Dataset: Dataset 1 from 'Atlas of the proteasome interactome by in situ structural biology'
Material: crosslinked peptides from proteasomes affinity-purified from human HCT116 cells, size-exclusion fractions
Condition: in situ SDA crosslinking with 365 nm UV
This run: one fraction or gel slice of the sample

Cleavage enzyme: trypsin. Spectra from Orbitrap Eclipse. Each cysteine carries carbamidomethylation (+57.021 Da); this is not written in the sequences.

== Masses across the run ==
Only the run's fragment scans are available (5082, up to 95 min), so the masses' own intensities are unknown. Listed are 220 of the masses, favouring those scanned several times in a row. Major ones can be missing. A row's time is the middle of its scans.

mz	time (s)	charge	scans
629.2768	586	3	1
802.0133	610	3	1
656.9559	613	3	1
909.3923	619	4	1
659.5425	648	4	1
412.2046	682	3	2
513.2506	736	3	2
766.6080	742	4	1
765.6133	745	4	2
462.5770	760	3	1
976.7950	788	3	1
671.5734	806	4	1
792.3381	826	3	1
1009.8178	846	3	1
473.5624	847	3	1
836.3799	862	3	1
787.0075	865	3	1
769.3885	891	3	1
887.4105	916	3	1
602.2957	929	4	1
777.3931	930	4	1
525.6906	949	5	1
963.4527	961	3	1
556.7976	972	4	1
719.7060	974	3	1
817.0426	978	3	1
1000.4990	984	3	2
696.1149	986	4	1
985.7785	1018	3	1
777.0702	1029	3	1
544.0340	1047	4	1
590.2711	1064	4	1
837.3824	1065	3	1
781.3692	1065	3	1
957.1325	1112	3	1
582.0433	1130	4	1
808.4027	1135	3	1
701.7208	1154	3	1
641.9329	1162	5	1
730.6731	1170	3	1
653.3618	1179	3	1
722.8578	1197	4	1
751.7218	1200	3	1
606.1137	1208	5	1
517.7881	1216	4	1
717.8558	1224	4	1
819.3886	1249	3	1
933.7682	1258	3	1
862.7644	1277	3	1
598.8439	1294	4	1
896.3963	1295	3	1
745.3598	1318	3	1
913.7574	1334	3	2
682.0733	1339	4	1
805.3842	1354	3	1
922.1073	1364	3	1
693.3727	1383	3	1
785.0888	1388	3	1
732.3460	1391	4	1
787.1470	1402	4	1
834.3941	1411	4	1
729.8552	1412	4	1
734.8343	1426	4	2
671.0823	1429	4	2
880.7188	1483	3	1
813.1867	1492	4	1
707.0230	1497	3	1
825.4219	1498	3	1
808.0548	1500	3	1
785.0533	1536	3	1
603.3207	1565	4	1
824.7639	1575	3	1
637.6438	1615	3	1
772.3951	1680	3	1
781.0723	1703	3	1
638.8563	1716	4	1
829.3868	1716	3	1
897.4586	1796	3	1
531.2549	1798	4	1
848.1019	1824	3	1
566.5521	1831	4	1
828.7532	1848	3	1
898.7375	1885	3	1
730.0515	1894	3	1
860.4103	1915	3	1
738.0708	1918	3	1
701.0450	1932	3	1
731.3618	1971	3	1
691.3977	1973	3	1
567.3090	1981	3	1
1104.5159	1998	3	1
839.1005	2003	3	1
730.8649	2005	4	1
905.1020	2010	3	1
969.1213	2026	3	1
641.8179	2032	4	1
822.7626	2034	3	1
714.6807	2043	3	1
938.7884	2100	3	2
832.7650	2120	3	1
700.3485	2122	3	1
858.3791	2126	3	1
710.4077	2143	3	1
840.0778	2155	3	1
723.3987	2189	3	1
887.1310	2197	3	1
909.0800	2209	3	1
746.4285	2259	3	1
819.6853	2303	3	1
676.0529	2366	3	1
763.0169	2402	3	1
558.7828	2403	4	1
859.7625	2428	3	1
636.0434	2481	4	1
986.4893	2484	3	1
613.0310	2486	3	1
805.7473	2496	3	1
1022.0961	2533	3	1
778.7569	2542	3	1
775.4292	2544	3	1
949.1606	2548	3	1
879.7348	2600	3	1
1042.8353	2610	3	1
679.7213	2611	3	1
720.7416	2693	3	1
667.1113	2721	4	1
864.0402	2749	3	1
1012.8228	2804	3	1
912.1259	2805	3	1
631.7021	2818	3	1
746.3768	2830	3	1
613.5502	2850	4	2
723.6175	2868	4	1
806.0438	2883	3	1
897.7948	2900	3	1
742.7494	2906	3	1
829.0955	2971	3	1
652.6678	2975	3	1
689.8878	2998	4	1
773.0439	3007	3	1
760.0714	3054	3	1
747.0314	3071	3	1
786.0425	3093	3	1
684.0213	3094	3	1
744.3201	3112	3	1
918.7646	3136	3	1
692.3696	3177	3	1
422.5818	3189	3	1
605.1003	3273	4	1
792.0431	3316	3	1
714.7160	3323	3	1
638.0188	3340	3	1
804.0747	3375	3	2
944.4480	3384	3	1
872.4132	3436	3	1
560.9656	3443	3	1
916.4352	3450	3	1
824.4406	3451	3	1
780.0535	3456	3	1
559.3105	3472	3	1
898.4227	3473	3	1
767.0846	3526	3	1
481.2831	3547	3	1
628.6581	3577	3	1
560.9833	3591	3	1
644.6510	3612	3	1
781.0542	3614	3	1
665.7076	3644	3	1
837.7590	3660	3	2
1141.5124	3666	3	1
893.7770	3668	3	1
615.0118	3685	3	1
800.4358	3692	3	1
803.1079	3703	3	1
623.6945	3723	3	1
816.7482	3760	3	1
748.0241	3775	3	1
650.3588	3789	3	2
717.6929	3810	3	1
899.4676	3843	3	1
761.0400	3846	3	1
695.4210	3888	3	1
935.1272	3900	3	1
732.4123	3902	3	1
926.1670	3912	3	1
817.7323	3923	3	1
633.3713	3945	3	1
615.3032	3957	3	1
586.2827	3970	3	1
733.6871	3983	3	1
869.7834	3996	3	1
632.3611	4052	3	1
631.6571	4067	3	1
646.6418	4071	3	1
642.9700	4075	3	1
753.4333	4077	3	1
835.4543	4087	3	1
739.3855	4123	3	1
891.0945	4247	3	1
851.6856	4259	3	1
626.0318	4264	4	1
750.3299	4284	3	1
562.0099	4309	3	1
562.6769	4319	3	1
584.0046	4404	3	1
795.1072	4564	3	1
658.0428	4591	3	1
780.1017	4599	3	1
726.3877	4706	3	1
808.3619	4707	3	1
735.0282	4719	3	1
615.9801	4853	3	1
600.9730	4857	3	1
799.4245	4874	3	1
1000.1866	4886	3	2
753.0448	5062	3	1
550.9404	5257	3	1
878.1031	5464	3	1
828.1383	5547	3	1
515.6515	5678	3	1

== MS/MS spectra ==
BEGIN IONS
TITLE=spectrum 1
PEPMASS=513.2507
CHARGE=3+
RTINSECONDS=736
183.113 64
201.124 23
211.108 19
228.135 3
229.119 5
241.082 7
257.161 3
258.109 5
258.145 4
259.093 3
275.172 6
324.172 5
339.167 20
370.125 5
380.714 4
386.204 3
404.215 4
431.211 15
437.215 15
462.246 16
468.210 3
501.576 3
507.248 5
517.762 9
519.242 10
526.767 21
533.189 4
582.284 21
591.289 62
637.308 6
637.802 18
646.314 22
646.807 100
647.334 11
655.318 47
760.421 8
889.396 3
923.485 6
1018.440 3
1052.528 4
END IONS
Fragment ions: 275.17 y2; 404.22 y3; 519.24 y4; 647.33 y5; 324.17 y5²⁺; 760.42 y6; 380.71 y6²⁺; 923.49 y7; 462.25 y7²⁺; 1052.53 y8; 526.77 y8²⁺; 591.29 y9²⁺; 655.32 y10²⁺; 437.22 y10³⁺; 229.12 b2; 257.16 y2-H2O; 258.15 y2-NH3; 386.20 y3-H2O; 517.76 y8-H2O²⁺; 582.28 y9-H2O²⁺; 646.31 y10-H2O²⁺; 646.81 y10-NH3²⁺; 211.11 b2-H2O; 339.17 b3-H2O; 468.21 b4-H2O; 201.12 a2; 507.25 p-H2O³⁺; 228.14 int(VQ); 241.08 int(EE-H2O); 258.11 int(QE); 259.09 int(EE)
Best candidate: EVQEEYIKDEQK
Match confidence: 0.99
Could also be: none
Protein: 26S proteasome regulatory subunit 6B (PSMC4, P43686)

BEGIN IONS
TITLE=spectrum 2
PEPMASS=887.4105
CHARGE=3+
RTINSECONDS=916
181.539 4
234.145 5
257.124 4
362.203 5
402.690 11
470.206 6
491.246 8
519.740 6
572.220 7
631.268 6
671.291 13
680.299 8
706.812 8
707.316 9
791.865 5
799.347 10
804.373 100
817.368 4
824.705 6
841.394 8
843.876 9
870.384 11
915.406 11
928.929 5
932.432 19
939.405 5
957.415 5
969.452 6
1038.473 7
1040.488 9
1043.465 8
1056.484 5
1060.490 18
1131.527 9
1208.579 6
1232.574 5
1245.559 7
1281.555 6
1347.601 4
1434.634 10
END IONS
Fragment ions: 234.15 y2; 362.20 y3; 491.25 y4; 707.32 y6; 804.37 y7; 402.69 y7²⁺; 932.43 y8; 1060.49 y9; 1131.53 y10; 1232.57 y11; 1347.60 y12; 1434.63 y13; 1245.56 y23²⁺; 841.39 b8; 969.45 b9; 1040.49 b10; 915.41 y8-NH3; 1043.47 y9-NH3; 1208.58 b12-H2O; 257.12 int(QQ); 572.22 int(PETED); 671.29 int(PETEDV)
Best candidate: AVPETEDVQASVSDTAQQPSEEQSK
Match confidence: 0.99
Could also be: none
Protein: AN1-type zinc finger protein 6 (ZFAND6, Q6FIF0)

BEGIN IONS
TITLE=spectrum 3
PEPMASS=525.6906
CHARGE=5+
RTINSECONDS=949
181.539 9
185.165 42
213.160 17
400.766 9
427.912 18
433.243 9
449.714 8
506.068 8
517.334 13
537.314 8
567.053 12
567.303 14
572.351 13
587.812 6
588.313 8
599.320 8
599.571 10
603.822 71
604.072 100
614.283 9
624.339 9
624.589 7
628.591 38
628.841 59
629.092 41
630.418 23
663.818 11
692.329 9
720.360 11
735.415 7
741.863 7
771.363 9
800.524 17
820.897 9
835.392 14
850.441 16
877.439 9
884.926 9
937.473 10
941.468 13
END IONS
Fragment ions: 517.33 y4; 630.42 y5; 800.52 y7; 400.77 y7²⁺; 213.16 b2; 720.36 b12²⁺; 877.44 b16²⁺; 941.47 b18²⁺; 185.17 a2
Best candidate: IVSRPEELREDDVGTGAGLLEIKK
Match confidence: 0.90
Could also be: none
Protein: T-complex protein 1 subunit gamma (CCT3, P49368)

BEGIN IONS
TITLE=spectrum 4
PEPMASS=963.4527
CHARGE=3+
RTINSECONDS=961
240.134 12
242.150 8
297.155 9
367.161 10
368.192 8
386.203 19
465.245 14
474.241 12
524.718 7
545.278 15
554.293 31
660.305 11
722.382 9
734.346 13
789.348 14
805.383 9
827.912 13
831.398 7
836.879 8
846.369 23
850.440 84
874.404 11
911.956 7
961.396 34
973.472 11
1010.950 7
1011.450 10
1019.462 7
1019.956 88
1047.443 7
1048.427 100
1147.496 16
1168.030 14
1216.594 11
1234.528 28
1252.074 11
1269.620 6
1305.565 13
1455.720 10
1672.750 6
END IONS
Fragment ions: 474.24 y6; 545.28 y7; 660.31 y8; 789.35 y9; 846.37 y10; 961.40 y11; 1048.43 y12; 524.72 y12²⁺; 1147.50 y13; 1234.53 y14; 1305.57 y15; 1672.75 y19; 836.88 y19²⁺; 1019.96 y23²⁺; 1168.03 y26²⁺; 1252.07 y28²⁺; 386.20 b4; 554.29 b6; 722.38 b8; 850.44 b9; 1216.59 b13; 1455.72 b16; 1010.95 y23-H2O²⁺; 1011.45 y23-NH3²⁺; 240.13 b3-H2O; 368.19 b4-H2O; 465.25 b5-H2O; 242.15 int(LQ); 297.16 int(QPA); 367.16 int(PPGD)
Best candidate: GSLQPAPAQPPGDPAAQASVSN[+0.9840]GEDAGGGAGR
Match confidence: 0.99
Could also be: none
Protein: Ubiquitin domain-containing protein UBFD1 (UBFD1, O14562)

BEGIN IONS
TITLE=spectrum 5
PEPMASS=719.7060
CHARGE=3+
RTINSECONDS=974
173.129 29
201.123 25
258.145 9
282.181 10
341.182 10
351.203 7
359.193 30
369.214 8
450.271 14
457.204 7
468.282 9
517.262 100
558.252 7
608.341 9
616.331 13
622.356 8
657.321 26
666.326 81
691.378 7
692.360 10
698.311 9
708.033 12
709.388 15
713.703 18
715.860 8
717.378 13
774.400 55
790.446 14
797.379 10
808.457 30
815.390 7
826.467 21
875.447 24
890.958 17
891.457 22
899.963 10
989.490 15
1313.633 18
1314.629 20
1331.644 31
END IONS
Fragment ions: 517.26 y5; 616.33 y6; 717.38 y7; 774.40 y8; 875.45 y9; 989.49 y10; 1331.64 y14; 666.33 y14²⁺; 715.86 y15²⁺; 899.96 y19²⁺; 201.12 b2; 258.15 b3; 359.19 b4; 826.47 b9; 1313.63 y14-H2O; 1314.63 y14-NH3; 657.32 y14-H2O²⁺; 890.96 y19-H2O²⁺; 891.46 y19-NH3²⁺; 341.18 b4-H2O; 622.36 b7-H2O; 709.39 b8-H2O; 808.46 b9-H2O; 173.13 a2; 713.70 p-H2O³⁺; 282.18 int(PIA); 369.21 int(GTPI); 457.20 int(PGSTN); 468.28 int(PIASV); 558.25 int(PGSTNT)
Best candidate: TVGTPIASVPGSTNTGTVPGSEK
Match confidence: 0.99
Could also be: none
Protein: 26S proteasome non-ATPase regulatory subunit 1 (PSMD1, Q99460)

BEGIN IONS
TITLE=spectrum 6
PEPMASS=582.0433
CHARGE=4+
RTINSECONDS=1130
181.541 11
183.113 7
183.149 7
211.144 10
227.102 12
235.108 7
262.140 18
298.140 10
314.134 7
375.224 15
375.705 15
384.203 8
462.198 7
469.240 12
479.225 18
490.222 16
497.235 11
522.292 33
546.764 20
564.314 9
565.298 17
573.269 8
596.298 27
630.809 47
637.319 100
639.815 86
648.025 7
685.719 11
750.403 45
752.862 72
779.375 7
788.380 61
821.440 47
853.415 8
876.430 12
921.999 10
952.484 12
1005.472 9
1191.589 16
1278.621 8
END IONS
Fragment ions: 262.14 y2; 375.22 y3; 522.29 y4; 637.32 y5; 750.40 y6; 375.71 y6²⁺; 821.44 y7; 384.20 b3; 490.22 b8²⁺; 546.76 b9²⁺; 1191.59 b10; 596.30 b10²⁺; 1278.62 b11; 639.82 b11²⁺; 752.86 b13²⁺; 788.38 b14²⁺; 630.81 b11-H2O²⁺; 779.38 b14-H2O²⁺; 227.10 int(PE); 298.14 int(PEA); 314.13 int(SPE)
Best candidate: FVHSENQHLVSPEALDFLDK
Match confidence: 0.99
Could also be: none
Protein: Casein kinase II subunit alpha (CSNK2A1, P68400) (or a close relative)

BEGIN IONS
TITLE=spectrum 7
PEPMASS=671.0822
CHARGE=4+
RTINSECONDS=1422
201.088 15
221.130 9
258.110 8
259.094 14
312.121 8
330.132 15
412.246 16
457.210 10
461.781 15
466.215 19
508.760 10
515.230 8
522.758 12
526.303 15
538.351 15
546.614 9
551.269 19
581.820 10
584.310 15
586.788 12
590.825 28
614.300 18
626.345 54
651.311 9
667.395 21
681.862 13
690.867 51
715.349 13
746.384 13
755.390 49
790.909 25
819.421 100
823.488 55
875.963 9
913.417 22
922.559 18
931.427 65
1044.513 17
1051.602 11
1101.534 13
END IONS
Fragment ions: 538.35 y4; 667.40 y5; 823.49 y7; 412.25 y7²⁺; 922.56 y8; 461.78 y8²⁺; 1051.60 y9; 526.30 y9²⁺; 590.83 y10²⁺; 626.35 y11²⁺; 690.87 y12²⁺; 755.39 y13²⁺; 790.91 y14²⁺; 819.42 y15²⁺; 546.61 y15³⁺; 875.96 y16²⁺; 584.31 y16³⁺; 515.23 b4; 614.30 b5; 715.35 b6; 931.43 b8; 466.22 b8²⁺; 1044.51 b9; 522.76 b9²⁺; 1101.53 b10; 551.27 b10²⁺; 586.79 b11²⁺; 651.31 b12²⁺; 581.82 y10-H2O²⁺; 681.86 y12-H2O²⁺; 746.38 y13-H2O²⁺; 913.42 b8-H2O; 457.21 b8-H2O²⁺; 221.13 a2; 201.09 int(AE); 258.11 int(GAE); 259.09 int(EE); 312.12 int(AEE-H2O); 330.13 int(AEE)
Best candidate: TFEHVTSEIGAEEAEEVGVEHLLR
Match confidence: 0.99
Could also be: none
Protein: 26S proteasome non-ATPase regulatory subunit 7 (PSMD7, P51665)

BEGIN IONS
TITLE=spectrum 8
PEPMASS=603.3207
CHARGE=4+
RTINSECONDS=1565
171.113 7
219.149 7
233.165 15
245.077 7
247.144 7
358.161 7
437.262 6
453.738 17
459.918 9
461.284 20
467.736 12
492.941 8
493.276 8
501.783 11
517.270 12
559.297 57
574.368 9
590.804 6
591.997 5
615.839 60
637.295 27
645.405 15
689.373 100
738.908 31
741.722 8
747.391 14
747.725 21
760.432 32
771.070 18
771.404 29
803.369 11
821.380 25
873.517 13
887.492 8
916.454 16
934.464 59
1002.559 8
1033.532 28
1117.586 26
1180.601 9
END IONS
Fragment ions: 461.28 y4; 574.37 y5; 645.41 y6; 760.43 y7; 873.52 y8; 437.26 y8²⁺; 1002.56 y9; 501.78 y9²⁺; 1117.59 y10; 559.30 y10²⁺; 615.84 y11²⁺; 689.37 y12²⁺; 459.92 y12³⁺; 738.91 y13²⁺; 492.94 y13³⁺; 887.49 y16²⁺; 592.00 y16³⁺; 747.39 y20³⁺; 771.07 y21³⁺; 171.11 b2; 637.30 b6; 821.38 b8; 934.46 b9; 467.74 b9²⁺; 1033.53 b10; 517.27 b10²⁺; 1180.60 b11; 590.80 b11²⁺; 803.37 b8-H2O; 916.45 b9-H2O; 219.15 int(VF-CO); 245.08 int(DE); 247.14 int(VF); 358.16 int(IDE); 493.28 y13³⁺ iso1; 747.73 y20³⁺ iso1; 771.40 y21³⁺ iso1
Best candidate: VAEEHAPSIVFIDEIDAIGTKR
Match confidence: 0.99
Could also be: none
Protein: 26S proteasome regulatory subunit 4 (PSMC1, P62191)

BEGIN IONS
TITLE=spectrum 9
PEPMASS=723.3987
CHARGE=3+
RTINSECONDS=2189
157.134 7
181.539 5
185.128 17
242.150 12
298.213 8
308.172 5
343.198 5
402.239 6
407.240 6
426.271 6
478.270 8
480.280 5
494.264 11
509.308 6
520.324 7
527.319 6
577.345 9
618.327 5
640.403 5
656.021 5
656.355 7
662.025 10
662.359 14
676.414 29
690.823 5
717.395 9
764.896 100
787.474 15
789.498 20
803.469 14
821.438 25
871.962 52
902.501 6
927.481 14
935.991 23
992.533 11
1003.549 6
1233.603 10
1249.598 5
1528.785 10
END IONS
Fragment ions: 480.28 y8²⁺; 1528.79 y13; 764.90 y13²⁺; 821.44 y14²⁺; 871.96 y15²⁺; 935.99 y16²⁺; 992.53 y17²⁺; 662.03 y17³⁺; 185.13 b2; 298.21 b3; 426.27 b4; 527.32 b5; 640.40 b6; 927.48 y16-NH3²⁺; 509.31 b5-H2O; 157.13 a2; 717.40 p-H2O³⁺; 242.15 int(LQ); 343.20 int(LQT); 662.36 y17³⁺ iso1
Best candidate: LALQTIPEDLDLRDDSLLK
Match confidence: 0.90
Could also be: none
Protein: Poly(A) polymerase alpha (PAPOLA, P51003) (or a close relative)

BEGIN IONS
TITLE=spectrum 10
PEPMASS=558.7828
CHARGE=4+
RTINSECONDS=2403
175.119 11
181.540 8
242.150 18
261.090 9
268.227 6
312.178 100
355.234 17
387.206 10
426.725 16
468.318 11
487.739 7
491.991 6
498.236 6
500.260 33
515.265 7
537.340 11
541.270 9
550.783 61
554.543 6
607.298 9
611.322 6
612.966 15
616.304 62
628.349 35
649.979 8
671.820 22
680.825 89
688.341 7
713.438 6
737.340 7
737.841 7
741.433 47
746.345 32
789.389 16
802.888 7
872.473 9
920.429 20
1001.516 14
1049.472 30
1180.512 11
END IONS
Fragment ions: 175.12 y1; 312.18 y2; 426.73 y7²⁺; 500.26 y8²⁺; 550.78 y9²⁺; 616.30 y10²⁺; 680.83 y11²⁺; 746.35 y12²⁺; 802.89 y13²⁺; 242.15 b2; 355.23 b3; 468.32 b4; 628.35 b5; 741.43 b6; 872.47 b7; 1001.52 b8; 607.30 y10-H2O²⁺; 671.82 y11-H2O²⁺; 737.34 y12-H2O²⁺; 611.32 b5-NH3; 713.44 a6; 261.09 int(ME); 387.21 int(LLC); 515.27 int(QLLC); 737.84 y12-H2O²⁺ iso1
Best candidate: IQLLCLMEMTFTRPAN[+0.9840]HR
Match confidence: 0.98
Could also be: none
Protein: 26S proteasome non-ATPase regulatory subunit 13 (PSMD13, Q9UNM6)

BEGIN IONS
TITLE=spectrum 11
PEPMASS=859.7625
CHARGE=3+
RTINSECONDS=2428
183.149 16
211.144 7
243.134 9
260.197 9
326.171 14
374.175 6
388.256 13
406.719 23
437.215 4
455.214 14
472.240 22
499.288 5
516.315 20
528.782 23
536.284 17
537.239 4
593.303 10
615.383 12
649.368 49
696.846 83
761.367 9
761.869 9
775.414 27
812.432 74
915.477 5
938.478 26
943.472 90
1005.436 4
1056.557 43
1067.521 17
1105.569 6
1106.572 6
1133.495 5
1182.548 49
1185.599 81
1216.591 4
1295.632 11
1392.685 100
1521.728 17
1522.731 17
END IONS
Fragment ions: 260.20 y2; 388.26 y3; 516.32 y4; 615.38 y5; 775.41 y6; 938.48 y7; 1067.52 y8; 1182.55 y9; 1295.63 y10; 1392.69 y11; 696.85 y11²⁺; 1521.73 y12; 761.37 y12²⁺; 437.22 b4; 536.28 b5; 649.37 b6; 812.43 b7; 406.72 b7²⁺; 943.47 b8; 472.24 b8²⁺; 1056.56 b9; 528.78 b9²⁺; 1185.60 b10; 593.30 b10²⁺; 499.29 y4-NH3; 915.48 a8; 183.15 int(PI-CO); 211.14 int(PI); 243.13 int(LE); 326.17 int(PID); 374.18 int(MIE); 455.21 int(EPID); 537.24 int(YMIE); 761.87 y12²⁺ iso1; 1522.73 y12 iso1
Best candidate: HGLEVIYMIEPIDEYCVQQLK
Match confidence: 0.99
Could also be: none
Protein: Heat shock protein HSP 90-alpha (HSP90AA1, P07900)

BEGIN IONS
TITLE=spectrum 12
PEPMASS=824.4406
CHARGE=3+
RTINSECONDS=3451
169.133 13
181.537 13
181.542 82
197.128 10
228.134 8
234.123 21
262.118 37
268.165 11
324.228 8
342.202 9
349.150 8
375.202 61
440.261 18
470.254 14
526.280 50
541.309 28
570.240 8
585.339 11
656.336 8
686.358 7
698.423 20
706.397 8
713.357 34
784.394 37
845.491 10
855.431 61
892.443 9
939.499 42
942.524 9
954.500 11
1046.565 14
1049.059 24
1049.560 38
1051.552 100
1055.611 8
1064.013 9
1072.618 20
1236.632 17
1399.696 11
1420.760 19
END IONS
Fragment ions: 440.26 y4; 541.31 y5; 656.34 y6; 713.36 y7; 784.39 y8; 855.43 y9; 954.50 y10; 1051.55 y11; 526.28 y11²⁺; 1236.63 y13; 1399.70 y14; 1049.06 y20²⁺; 262.12 b2; 375.20 b3; 585.34 b5; 698.42 b6; 845.49 b7; 1072.62 b9; 1420.76 b12; 234.12 a2; 169.13 int(PV-CO); 197.13 int(PV); 228.13 int(NL); 268.17 int(PVA); 324.23 int(LPI); 349.15 int(YGQ); 1049.56 y20²⁺ iso1
Best candidate: NFLPILFNLYGQPVAAGDTPAPR
Match confidence: 0.99
Could also be: none
Protein: RRP12-like protein (RRP12, Q5JTH9)

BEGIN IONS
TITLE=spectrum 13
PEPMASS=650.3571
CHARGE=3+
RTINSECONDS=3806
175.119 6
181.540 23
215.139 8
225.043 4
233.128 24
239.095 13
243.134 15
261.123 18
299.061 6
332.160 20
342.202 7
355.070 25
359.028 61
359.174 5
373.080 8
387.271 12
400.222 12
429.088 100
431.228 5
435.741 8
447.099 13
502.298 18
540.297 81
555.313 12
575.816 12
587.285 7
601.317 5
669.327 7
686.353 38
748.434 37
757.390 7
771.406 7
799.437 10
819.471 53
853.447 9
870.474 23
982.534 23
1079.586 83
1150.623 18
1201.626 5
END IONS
Fragment ions: 175.12 y1; 387.27 y3; 502.30 y4; 748.43 y6; 819.47 y7; 982.53 y8; 1079.59 y9; 540.30 y9²⁺; 1150.62 y10; 575.82 y10²⁺; 243.13 b2; 342.20 b3; 555.31 b5; 686.35 b6; 799.44 b7; 870.47 b8; 1201.63 b11; 669.33 b6-NH3; 853.45 b8-NH3; 215.14 a2; 233.13 int(PY-CO); 261.12 int(PY); 332.16 int(APY); 359.17 int(NML); 431.23 int(PYAV)
Best candidate: IEVVNMLAPYAVFDIVR
Match confidence: 0.99
Could also be: none
Protein: Erlin-1 (ERLIN1, O75477)

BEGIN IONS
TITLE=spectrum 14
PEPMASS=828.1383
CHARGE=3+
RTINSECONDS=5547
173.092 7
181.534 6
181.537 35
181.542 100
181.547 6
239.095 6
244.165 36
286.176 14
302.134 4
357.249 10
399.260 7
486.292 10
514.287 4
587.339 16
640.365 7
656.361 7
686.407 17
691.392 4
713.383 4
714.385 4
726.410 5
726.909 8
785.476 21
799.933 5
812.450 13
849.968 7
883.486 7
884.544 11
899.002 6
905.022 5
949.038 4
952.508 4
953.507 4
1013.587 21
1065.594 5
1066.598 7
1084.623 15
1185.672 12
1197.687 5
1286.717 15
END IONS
Fragment ions: 244.17 y2; 357.25 y3; 486.29 y4; 587.34 y5; 686.41 y6; 785.48 y7; 884.54 y8; 1013.59 y9; 1084.62 y10; 1185.67 y11; 1286.72 y12; 173.09 b2; 286.18 b3; 399.26 b4; 514.29 b5; 656.36 b7; 713.38 b8; 812.45 b9; 883.49 b10; 905.02 y18-H2O²⁺; 952.51 b11-H2O; 1065.59 b12-H2O; 302.13 int(TAE); 953.51 b11-H2O iso1
Best candidate: TALLDAAGVASLLTTAEVVVTEIPK
Match confidence: 0.99
Could also be: none
Protein: 60 kDa heat shock protein, mitochondrial (HSPD1, P10809)

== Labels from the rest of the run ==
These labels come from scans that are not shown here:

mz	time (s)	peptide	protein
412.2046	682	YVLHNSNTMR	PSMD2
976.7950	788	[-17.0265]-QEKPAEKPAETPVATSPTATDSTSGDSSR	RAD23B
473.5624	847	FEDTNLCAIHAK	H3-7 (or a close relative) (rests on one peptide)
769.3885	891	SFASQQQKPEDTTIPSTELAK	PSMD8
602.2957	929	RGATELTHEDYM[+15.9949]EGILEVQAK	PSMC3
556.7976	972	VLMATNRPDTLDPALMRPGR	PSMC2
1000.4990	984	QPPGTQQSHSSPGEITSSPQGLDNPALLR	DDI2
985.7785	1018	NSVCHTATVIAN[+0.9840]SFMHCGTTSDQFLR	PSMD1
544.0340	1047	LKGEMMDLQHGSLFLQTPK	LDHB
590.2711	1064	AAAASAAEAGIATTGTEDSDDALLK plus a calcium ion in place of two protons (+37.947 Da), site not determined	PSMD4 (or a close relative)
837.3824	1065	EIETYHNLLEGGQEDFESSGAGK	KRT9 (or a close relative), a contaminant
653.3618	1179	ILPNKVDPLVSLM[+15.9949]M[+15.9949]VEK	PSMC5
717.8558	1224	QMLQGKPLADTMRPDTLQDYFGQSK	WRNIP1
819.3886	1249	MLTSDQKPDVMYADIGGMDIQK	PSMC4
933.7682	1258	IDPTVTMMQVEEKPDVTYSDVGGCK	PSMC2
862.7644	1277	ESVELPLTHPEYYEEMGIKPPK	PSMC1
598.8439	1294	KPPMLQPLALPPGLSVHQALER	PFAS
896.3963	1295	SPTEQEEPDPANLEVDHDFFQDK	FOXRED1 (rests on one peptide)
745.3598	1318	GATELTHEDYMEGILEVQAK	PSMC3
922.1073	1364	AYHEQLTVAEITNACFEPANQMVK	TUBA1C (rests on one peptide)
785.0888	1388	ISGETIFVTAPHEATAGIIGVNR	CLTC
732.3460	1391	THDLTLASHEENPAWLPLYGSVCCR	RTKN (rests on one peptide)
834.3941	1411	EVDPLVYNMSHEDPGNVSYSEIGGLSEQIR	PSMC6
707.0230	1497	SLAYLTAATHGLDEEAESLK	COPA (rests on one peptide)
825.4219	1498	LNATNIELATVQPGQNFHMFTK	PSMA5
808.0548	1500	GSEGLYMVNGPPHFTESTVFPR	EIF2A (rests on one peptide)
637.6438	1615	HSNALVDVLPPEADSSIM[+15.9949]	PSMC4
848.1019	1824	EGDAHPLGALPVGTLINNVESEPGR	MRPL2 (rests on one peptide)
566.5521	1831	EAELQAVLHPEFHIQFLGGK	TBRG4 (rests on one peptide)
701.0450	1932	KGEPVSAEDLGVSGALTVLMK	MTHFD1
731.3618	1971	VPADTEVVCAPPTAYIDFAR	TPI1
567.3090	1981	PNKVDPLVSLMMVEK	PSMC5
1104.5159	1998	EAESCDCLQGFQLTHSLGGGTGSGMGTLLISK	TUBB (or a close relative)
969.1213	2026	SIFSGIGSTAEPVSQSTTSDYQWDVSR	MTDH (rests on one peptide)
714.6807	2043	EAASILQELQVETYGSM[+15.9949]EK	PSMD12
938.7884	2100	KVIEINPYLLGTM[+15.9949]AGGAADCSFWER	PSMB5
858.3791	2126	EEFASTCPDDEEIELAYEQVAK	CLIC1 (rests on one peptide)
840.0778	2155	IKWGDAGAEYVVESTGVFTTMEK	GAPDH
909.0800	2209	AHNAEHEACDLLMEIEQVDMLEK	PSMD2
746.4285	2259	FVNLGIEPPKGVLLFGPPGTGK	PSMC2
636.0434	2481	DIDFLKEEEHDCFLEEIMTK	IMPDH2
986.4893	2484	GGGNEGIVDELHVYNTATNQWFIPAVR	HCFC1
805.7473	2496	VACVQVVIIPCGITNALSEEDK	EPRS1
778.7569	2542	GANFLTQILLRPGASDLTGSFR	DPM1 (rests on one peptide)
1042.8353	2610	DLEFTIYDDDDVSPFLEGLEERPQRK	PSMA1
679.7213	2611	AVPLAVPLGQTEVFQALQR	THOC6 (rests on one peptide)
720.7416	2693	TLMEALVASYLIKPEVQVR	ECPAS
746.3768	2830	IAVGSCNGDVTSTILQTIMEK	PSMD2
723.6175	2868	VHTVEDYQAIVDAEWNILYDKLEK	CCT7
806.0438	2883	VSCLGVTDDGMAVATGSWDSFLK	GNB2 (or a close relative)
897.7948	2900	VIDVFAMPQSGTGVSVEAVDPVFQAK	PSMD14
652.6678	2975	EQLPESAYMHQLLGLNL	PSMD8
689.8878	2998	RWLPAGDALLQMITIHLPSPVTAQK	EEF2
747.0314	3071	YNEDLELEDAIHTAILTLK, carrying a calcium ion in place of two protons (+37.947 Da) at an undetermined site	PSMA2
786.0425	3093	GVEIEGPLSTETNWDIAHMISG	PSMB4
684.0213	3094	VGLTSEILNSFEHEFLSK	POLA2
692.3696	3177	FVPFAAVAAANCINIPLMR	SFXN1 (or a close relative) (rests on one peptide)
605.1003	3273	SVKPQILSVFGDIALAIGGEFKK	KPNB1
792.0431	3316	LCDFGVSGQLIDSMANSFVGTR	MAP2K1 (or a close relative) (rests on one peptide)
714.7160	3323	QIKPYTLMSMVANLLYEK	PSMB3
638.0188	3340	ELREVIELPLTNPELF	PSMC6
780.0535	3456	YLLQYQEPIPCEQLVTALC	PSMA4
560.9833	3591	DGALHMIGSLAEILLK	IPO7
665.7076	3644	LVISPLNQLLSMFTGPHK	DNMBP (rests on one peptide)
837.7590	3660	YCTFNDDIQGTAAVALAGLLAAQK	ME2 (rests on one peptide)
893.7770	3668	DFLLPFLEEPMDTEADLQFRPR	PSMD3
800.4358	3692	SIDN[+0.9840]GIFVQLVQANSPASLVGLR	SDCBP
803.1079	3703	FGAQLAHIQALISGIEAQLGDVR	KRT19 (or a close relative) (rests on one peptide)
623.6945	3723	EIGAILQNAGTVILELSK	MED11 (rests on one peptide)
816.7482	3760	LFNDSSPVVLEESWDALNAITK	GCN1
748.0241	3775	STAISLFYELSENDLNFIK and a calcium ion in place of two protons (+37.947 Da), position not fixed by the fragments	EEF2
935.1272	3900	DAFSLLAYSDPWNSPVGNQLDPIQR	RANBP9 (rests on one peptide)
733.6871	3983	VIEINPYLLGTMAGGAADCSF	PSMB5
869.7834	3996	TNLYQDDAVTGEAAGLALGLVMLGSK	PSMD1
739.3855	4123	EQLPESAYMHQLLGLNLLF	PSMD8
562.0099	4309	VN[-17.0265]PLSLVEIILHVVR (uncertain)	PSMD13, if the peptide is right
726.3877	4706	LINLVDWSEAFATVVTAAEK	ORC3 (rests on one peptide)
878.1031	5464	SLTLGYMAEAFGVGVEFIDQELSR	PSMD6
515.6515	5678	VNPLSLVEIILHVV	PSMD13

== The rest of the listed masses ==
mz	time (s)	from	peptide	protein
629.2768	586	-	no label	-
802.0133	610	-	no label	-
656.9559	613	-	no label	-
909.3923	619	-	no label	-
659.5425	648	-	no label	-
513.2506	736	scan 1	EVQEEYIKDEQK	PSMC4
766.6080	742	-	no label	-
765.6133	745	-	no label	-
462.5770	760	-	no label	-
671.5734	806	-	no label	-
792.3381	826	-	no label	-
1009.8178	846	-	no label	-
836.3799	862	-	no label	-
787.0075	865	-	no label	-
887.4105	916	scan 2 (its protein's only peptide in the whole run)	AVPETEDVQASVSDTAQQPSEEQSK	ZFAND6 (rests on one peptide)
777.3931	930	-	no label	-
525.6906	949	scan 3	IVSRPEELREDDVGTGAGLLEIKK	CCT3
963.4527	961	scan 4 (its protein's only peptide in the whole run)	GSLQPAPAQPPGDPAAQASVSN[+0.9840]GEDAGGGAGR	UBFD1 (rests on one peptide)
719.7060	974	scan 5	TVGTPIASVPGSTNTGTVPGSEK	PSMD1
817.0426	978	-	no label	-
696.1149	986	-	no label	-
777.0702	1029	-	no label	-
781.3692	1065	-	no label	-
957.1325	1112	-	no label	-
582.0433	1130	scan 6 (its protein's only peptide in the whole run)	FVHSENQHLVSPEALDFLDK	CSNK2A1 (or a close relative) (rests on one peptide)
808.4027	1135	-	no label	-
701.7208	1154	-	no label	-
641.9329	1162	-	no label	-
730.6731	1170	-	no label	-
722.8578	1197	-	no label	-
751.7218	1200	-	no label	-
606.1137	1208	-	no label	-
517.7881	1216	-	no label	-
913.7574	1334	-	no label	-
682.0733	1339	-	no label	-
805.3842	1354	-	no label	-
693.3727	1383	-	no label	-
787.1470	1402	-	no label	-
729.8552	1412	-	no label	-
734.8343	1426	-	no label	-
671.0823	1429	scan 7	TFEHVTSEIGAEEAEEVGVEHLLR	PSMD7
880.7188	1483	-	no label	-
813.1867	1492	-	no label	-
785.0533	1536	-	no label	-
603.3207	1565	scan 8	VAEEHAPSIVFIDEIDAIGTKR	PSMC1
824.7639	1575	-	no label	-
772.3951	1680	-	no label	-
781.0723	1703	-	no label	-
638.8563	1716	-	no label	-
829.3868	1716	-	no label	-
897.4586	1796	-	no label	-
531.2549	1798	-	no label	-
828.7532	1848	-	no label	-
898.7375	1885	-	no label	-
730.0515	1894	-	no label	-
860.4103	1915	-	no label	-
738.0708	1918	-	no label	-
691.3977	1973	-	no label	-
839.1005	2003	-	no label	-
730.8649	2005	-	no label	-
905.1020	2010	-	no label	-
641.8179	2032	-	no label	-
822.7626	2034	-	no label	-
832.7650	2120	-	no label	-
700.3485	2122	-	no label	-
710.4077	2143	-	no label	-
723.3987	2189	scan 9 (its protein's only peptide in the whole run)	LALQTIPEDLDLRDDSLLK	PAPOLA (or a close relative) (rests on one peptide)
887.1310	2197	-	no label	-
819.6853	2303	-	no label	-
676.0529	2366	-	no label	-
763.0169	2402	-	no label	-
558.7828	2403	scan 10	IQLLCLMEMTFTRPAN[+0.9840]HR	PSMD13
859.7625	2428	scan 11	HGLEVIYMIEPIDEYCVQQLK	HSP90AA1
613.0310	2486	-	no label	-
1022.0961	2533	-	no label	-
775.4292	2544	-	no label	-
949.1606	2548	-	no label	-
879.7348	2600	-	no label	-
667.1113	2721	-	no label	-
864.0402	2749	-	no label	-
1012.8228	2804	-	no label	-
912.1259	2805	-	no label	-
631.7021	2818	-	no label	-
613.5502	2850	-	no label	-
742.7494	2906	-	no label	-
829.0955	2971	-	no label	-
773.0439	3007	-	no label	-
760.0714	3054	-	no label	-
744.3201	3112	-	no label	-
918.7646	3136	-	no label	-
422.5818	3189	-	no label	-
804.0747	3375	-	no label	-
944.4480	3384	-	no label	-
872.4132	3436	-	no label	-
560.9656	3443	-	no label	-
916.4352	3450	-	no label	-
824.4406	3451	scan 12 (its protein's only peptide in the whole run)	NFLPILFNLYGQPVAAGDTPAPR	RRP12 (rests on one peptide)
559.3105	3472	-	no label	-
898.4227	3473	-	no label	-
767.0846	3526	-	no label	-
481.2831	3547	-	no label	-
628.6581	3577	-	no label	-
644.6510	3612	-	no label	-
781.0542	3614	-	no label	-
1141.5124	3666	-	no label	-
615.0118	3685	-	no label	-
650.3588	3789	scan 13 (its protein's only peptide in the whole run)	IEVVNMLAPYAVFDIVR	ERLIN1 (rests on one peptide)
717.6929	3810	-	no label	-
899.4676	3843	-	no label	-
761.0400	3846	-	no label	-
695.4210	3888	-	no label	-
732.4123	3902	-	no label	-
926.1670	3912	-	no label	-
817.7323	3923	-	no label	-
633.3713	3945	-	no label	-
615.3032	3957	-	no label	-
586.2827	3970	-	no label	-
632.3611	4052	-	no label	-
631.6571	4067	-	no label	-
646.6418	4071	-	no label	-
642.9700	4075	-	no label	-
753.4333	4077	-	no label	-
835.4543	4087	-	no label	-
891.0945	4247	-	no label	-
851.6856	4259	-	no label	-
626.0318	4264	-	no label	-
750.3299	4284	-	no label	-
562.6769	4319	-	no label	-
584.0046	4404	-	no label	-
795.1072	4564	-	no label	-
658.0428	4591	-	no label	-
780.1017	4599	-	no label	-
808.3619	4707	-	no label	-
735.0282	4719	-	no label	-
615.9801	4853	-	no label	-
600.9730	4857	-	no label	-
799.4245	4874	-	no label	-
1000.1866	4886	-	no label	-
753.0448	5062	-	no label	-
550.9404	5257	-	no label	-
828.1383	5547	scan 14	TALLDAAGVASLLTTAEVVVTEIPK	HSPD1

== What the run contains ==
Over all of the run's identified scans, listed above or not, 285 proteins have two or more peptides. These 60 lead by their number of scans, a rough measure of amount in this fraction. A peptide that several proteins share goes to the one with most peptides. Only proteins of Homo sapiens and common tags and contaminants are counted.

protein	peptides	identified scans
26S proteasome non-ATPase regulatory subunit 2 (PSMD2, Q13200)	52	97
26S proteasome non-ATPase regulatory subunit 1 (PSMD1, Q99460)	27	55
26S proteasome regulatory subunit 6B (PSMC4, P43686)	27	36
Proteasome subunit alpha type-2 (PSMA2, P25787)	18	29
26S proteasome non-ATPase regulatory subunit 14 (PSMD14, O00487)	19	27
Proteasome subunit beta type-4 (PSMB4, P28070)	11	26
26S proteasome non-ATPase regulatory subunit 13 (PSMD13, Q9UNM6)	17	25
26S proteasome regulatory subunit 6A (PSMC3, P17980)	15	25
26S proteasome regulatory subunit 4 (PSMC1, P62191)	15	25
26S proteasome non-ATPase regulatory subunit 8 (PSMD8, P48556)	20	24
26S proteasome non-ATPase regulatory subunit 7 (PSMD7, P51665)	18	24
Proteasome subunit alpha type-4 (PSMA4, P25789)	13	22
26S proteasome regulatory subunit 10B (PSMC6, P62333)	11	21
Proteasome subunit alpha type-1 (PSMA1, P25786)	13	20
Proteasome subunit beta type-5 (PSMB5, P28074)	8	20
26S proteasome regulatory subunit 7 (PSMC2, P35998)	7	20
26S proteasome non-ATPase regulatory subunit 12 (PSMD12, O00232)	12	19
Ubiquitin-protein ligase E3C (UBE3C, Q15386)	12	19
26S proteasome regulatory subunit 8 (PSMC5, P62195)	8	19
26S proteasome non-ATPase regulatory subunit 3 (PSMD3, O43242)	9	18
Proteasome subunit alpha type-7 (PSMA7, O14818)	7	18
Proteasome subunit beta type-7 (PSMB7, Q99436)	12	16
Proteasome subunit alpha type-5 (PSMA5, P28066)	5	16
Cytoplasmic dynein 1 heavy chain 1 (DYNC1H1, Q14204)	13	14
Actin, cytoplasmic 2 (ACTG1, P63261) (or a close relative)	12	13
Fatty acid synthase (FASN, P49327)	11	13
Tubulin alpha-1A chain (TUBA1A, Q71U36) (or a close relative)	8	13
Clathrin heavy chain 1 (CLTC, Q00610)	12	12
Acetyl-CoA carboxylase 1 (ACACA, Q13085)	10	12
Proteasome activator complex subunit 4 (PSME4, Q14997)	10	12
Keratin, type I cytoskeletal 9 (KRT9, P35527), a common contaminant	9	12
60 kDa heat shock protein, mitochondrial (HSPD1, P10809)	9	12
26S proteasome non-ATPase regulatory subunit 5 (PSMD5, Q16401)	8	12
Proteasome subunit beta type-1 (PSMB1, P20618)	8	12
Ubiquitin carboxyl-terminal hydrolase 14 (USP14, P54578)	8	12
Tubulin beta chain (TUBB, P07437)	5	12
Ubiquitin carboxyl-terminal hydrolase isozyme L5 (UCHL5, Q9Y5K5)	5	12
Transitional endoplasmic reticulum ATPase (VCP, P55072)	9	11
A-kinase anchor protein 12 (AKAP12, Q02952)	9	10
Proteasome subunit beta type-6 (PSMB6, P28072)	8	10
26S proteasome non-ATPase regulatory subunit 11 (PSMD11, O00231)	7	10
Heat shock protein HSP 90-beta (HSP90AB1, P08238)	6	10
Glyceraldehyde-3-phosphate dehydrogenase (GAPDH, P04406)	5	10
26S proteasome non-ATPase regulatory subunit 4 (PSMD4, P55036)	5	10
Fructose-bisphosphate aldolase A (ALDOA, P04075)	4	10
Proteasome adapter and scaffold protein ECM29 (ECPAS, Q5VYK3)	8	9
T-complex protein 1 subunit eta (CCT7, Q99832)	8	9
Elongation factor 1-alpha 1 (EEF1A1, P68104) (or a close relative)	6	9
Elongation factor 2 (EEF2, P13639)	6	9
L-lactate dehydrogenase B chain (LDHB, P07195)	5	9
UV excision repair protein RAD23 homolog B (RAD23B, P54727)	5	9
Importin subunit beta-1 (KPNB1, Q14974)	8	8
Myosin-9 (MYH9, P35579)	8	8
Proteasome subunit alpha type-6 (PSMA6, P60900)	8	8
Pre-mRNA-processing-splicing factor 8 (PRPF8, Q6P2Q9)	7	8
Protease 1 (P15636, Achromobacter lyticus), a common contaminant	6	8
26S proteasome non-ATPase regulatory subunit 6 (PSMD6, Q15008)	5	8
Keratin, type I cytoskeletal 10 (KRT10, P13645), a common contaminant	4	8
T-complex protein 1 subunit zeta (CCT6A, P40227)	7	7
Stalled ribosome sensor GCN1 (GCN1, Q92616)	7	7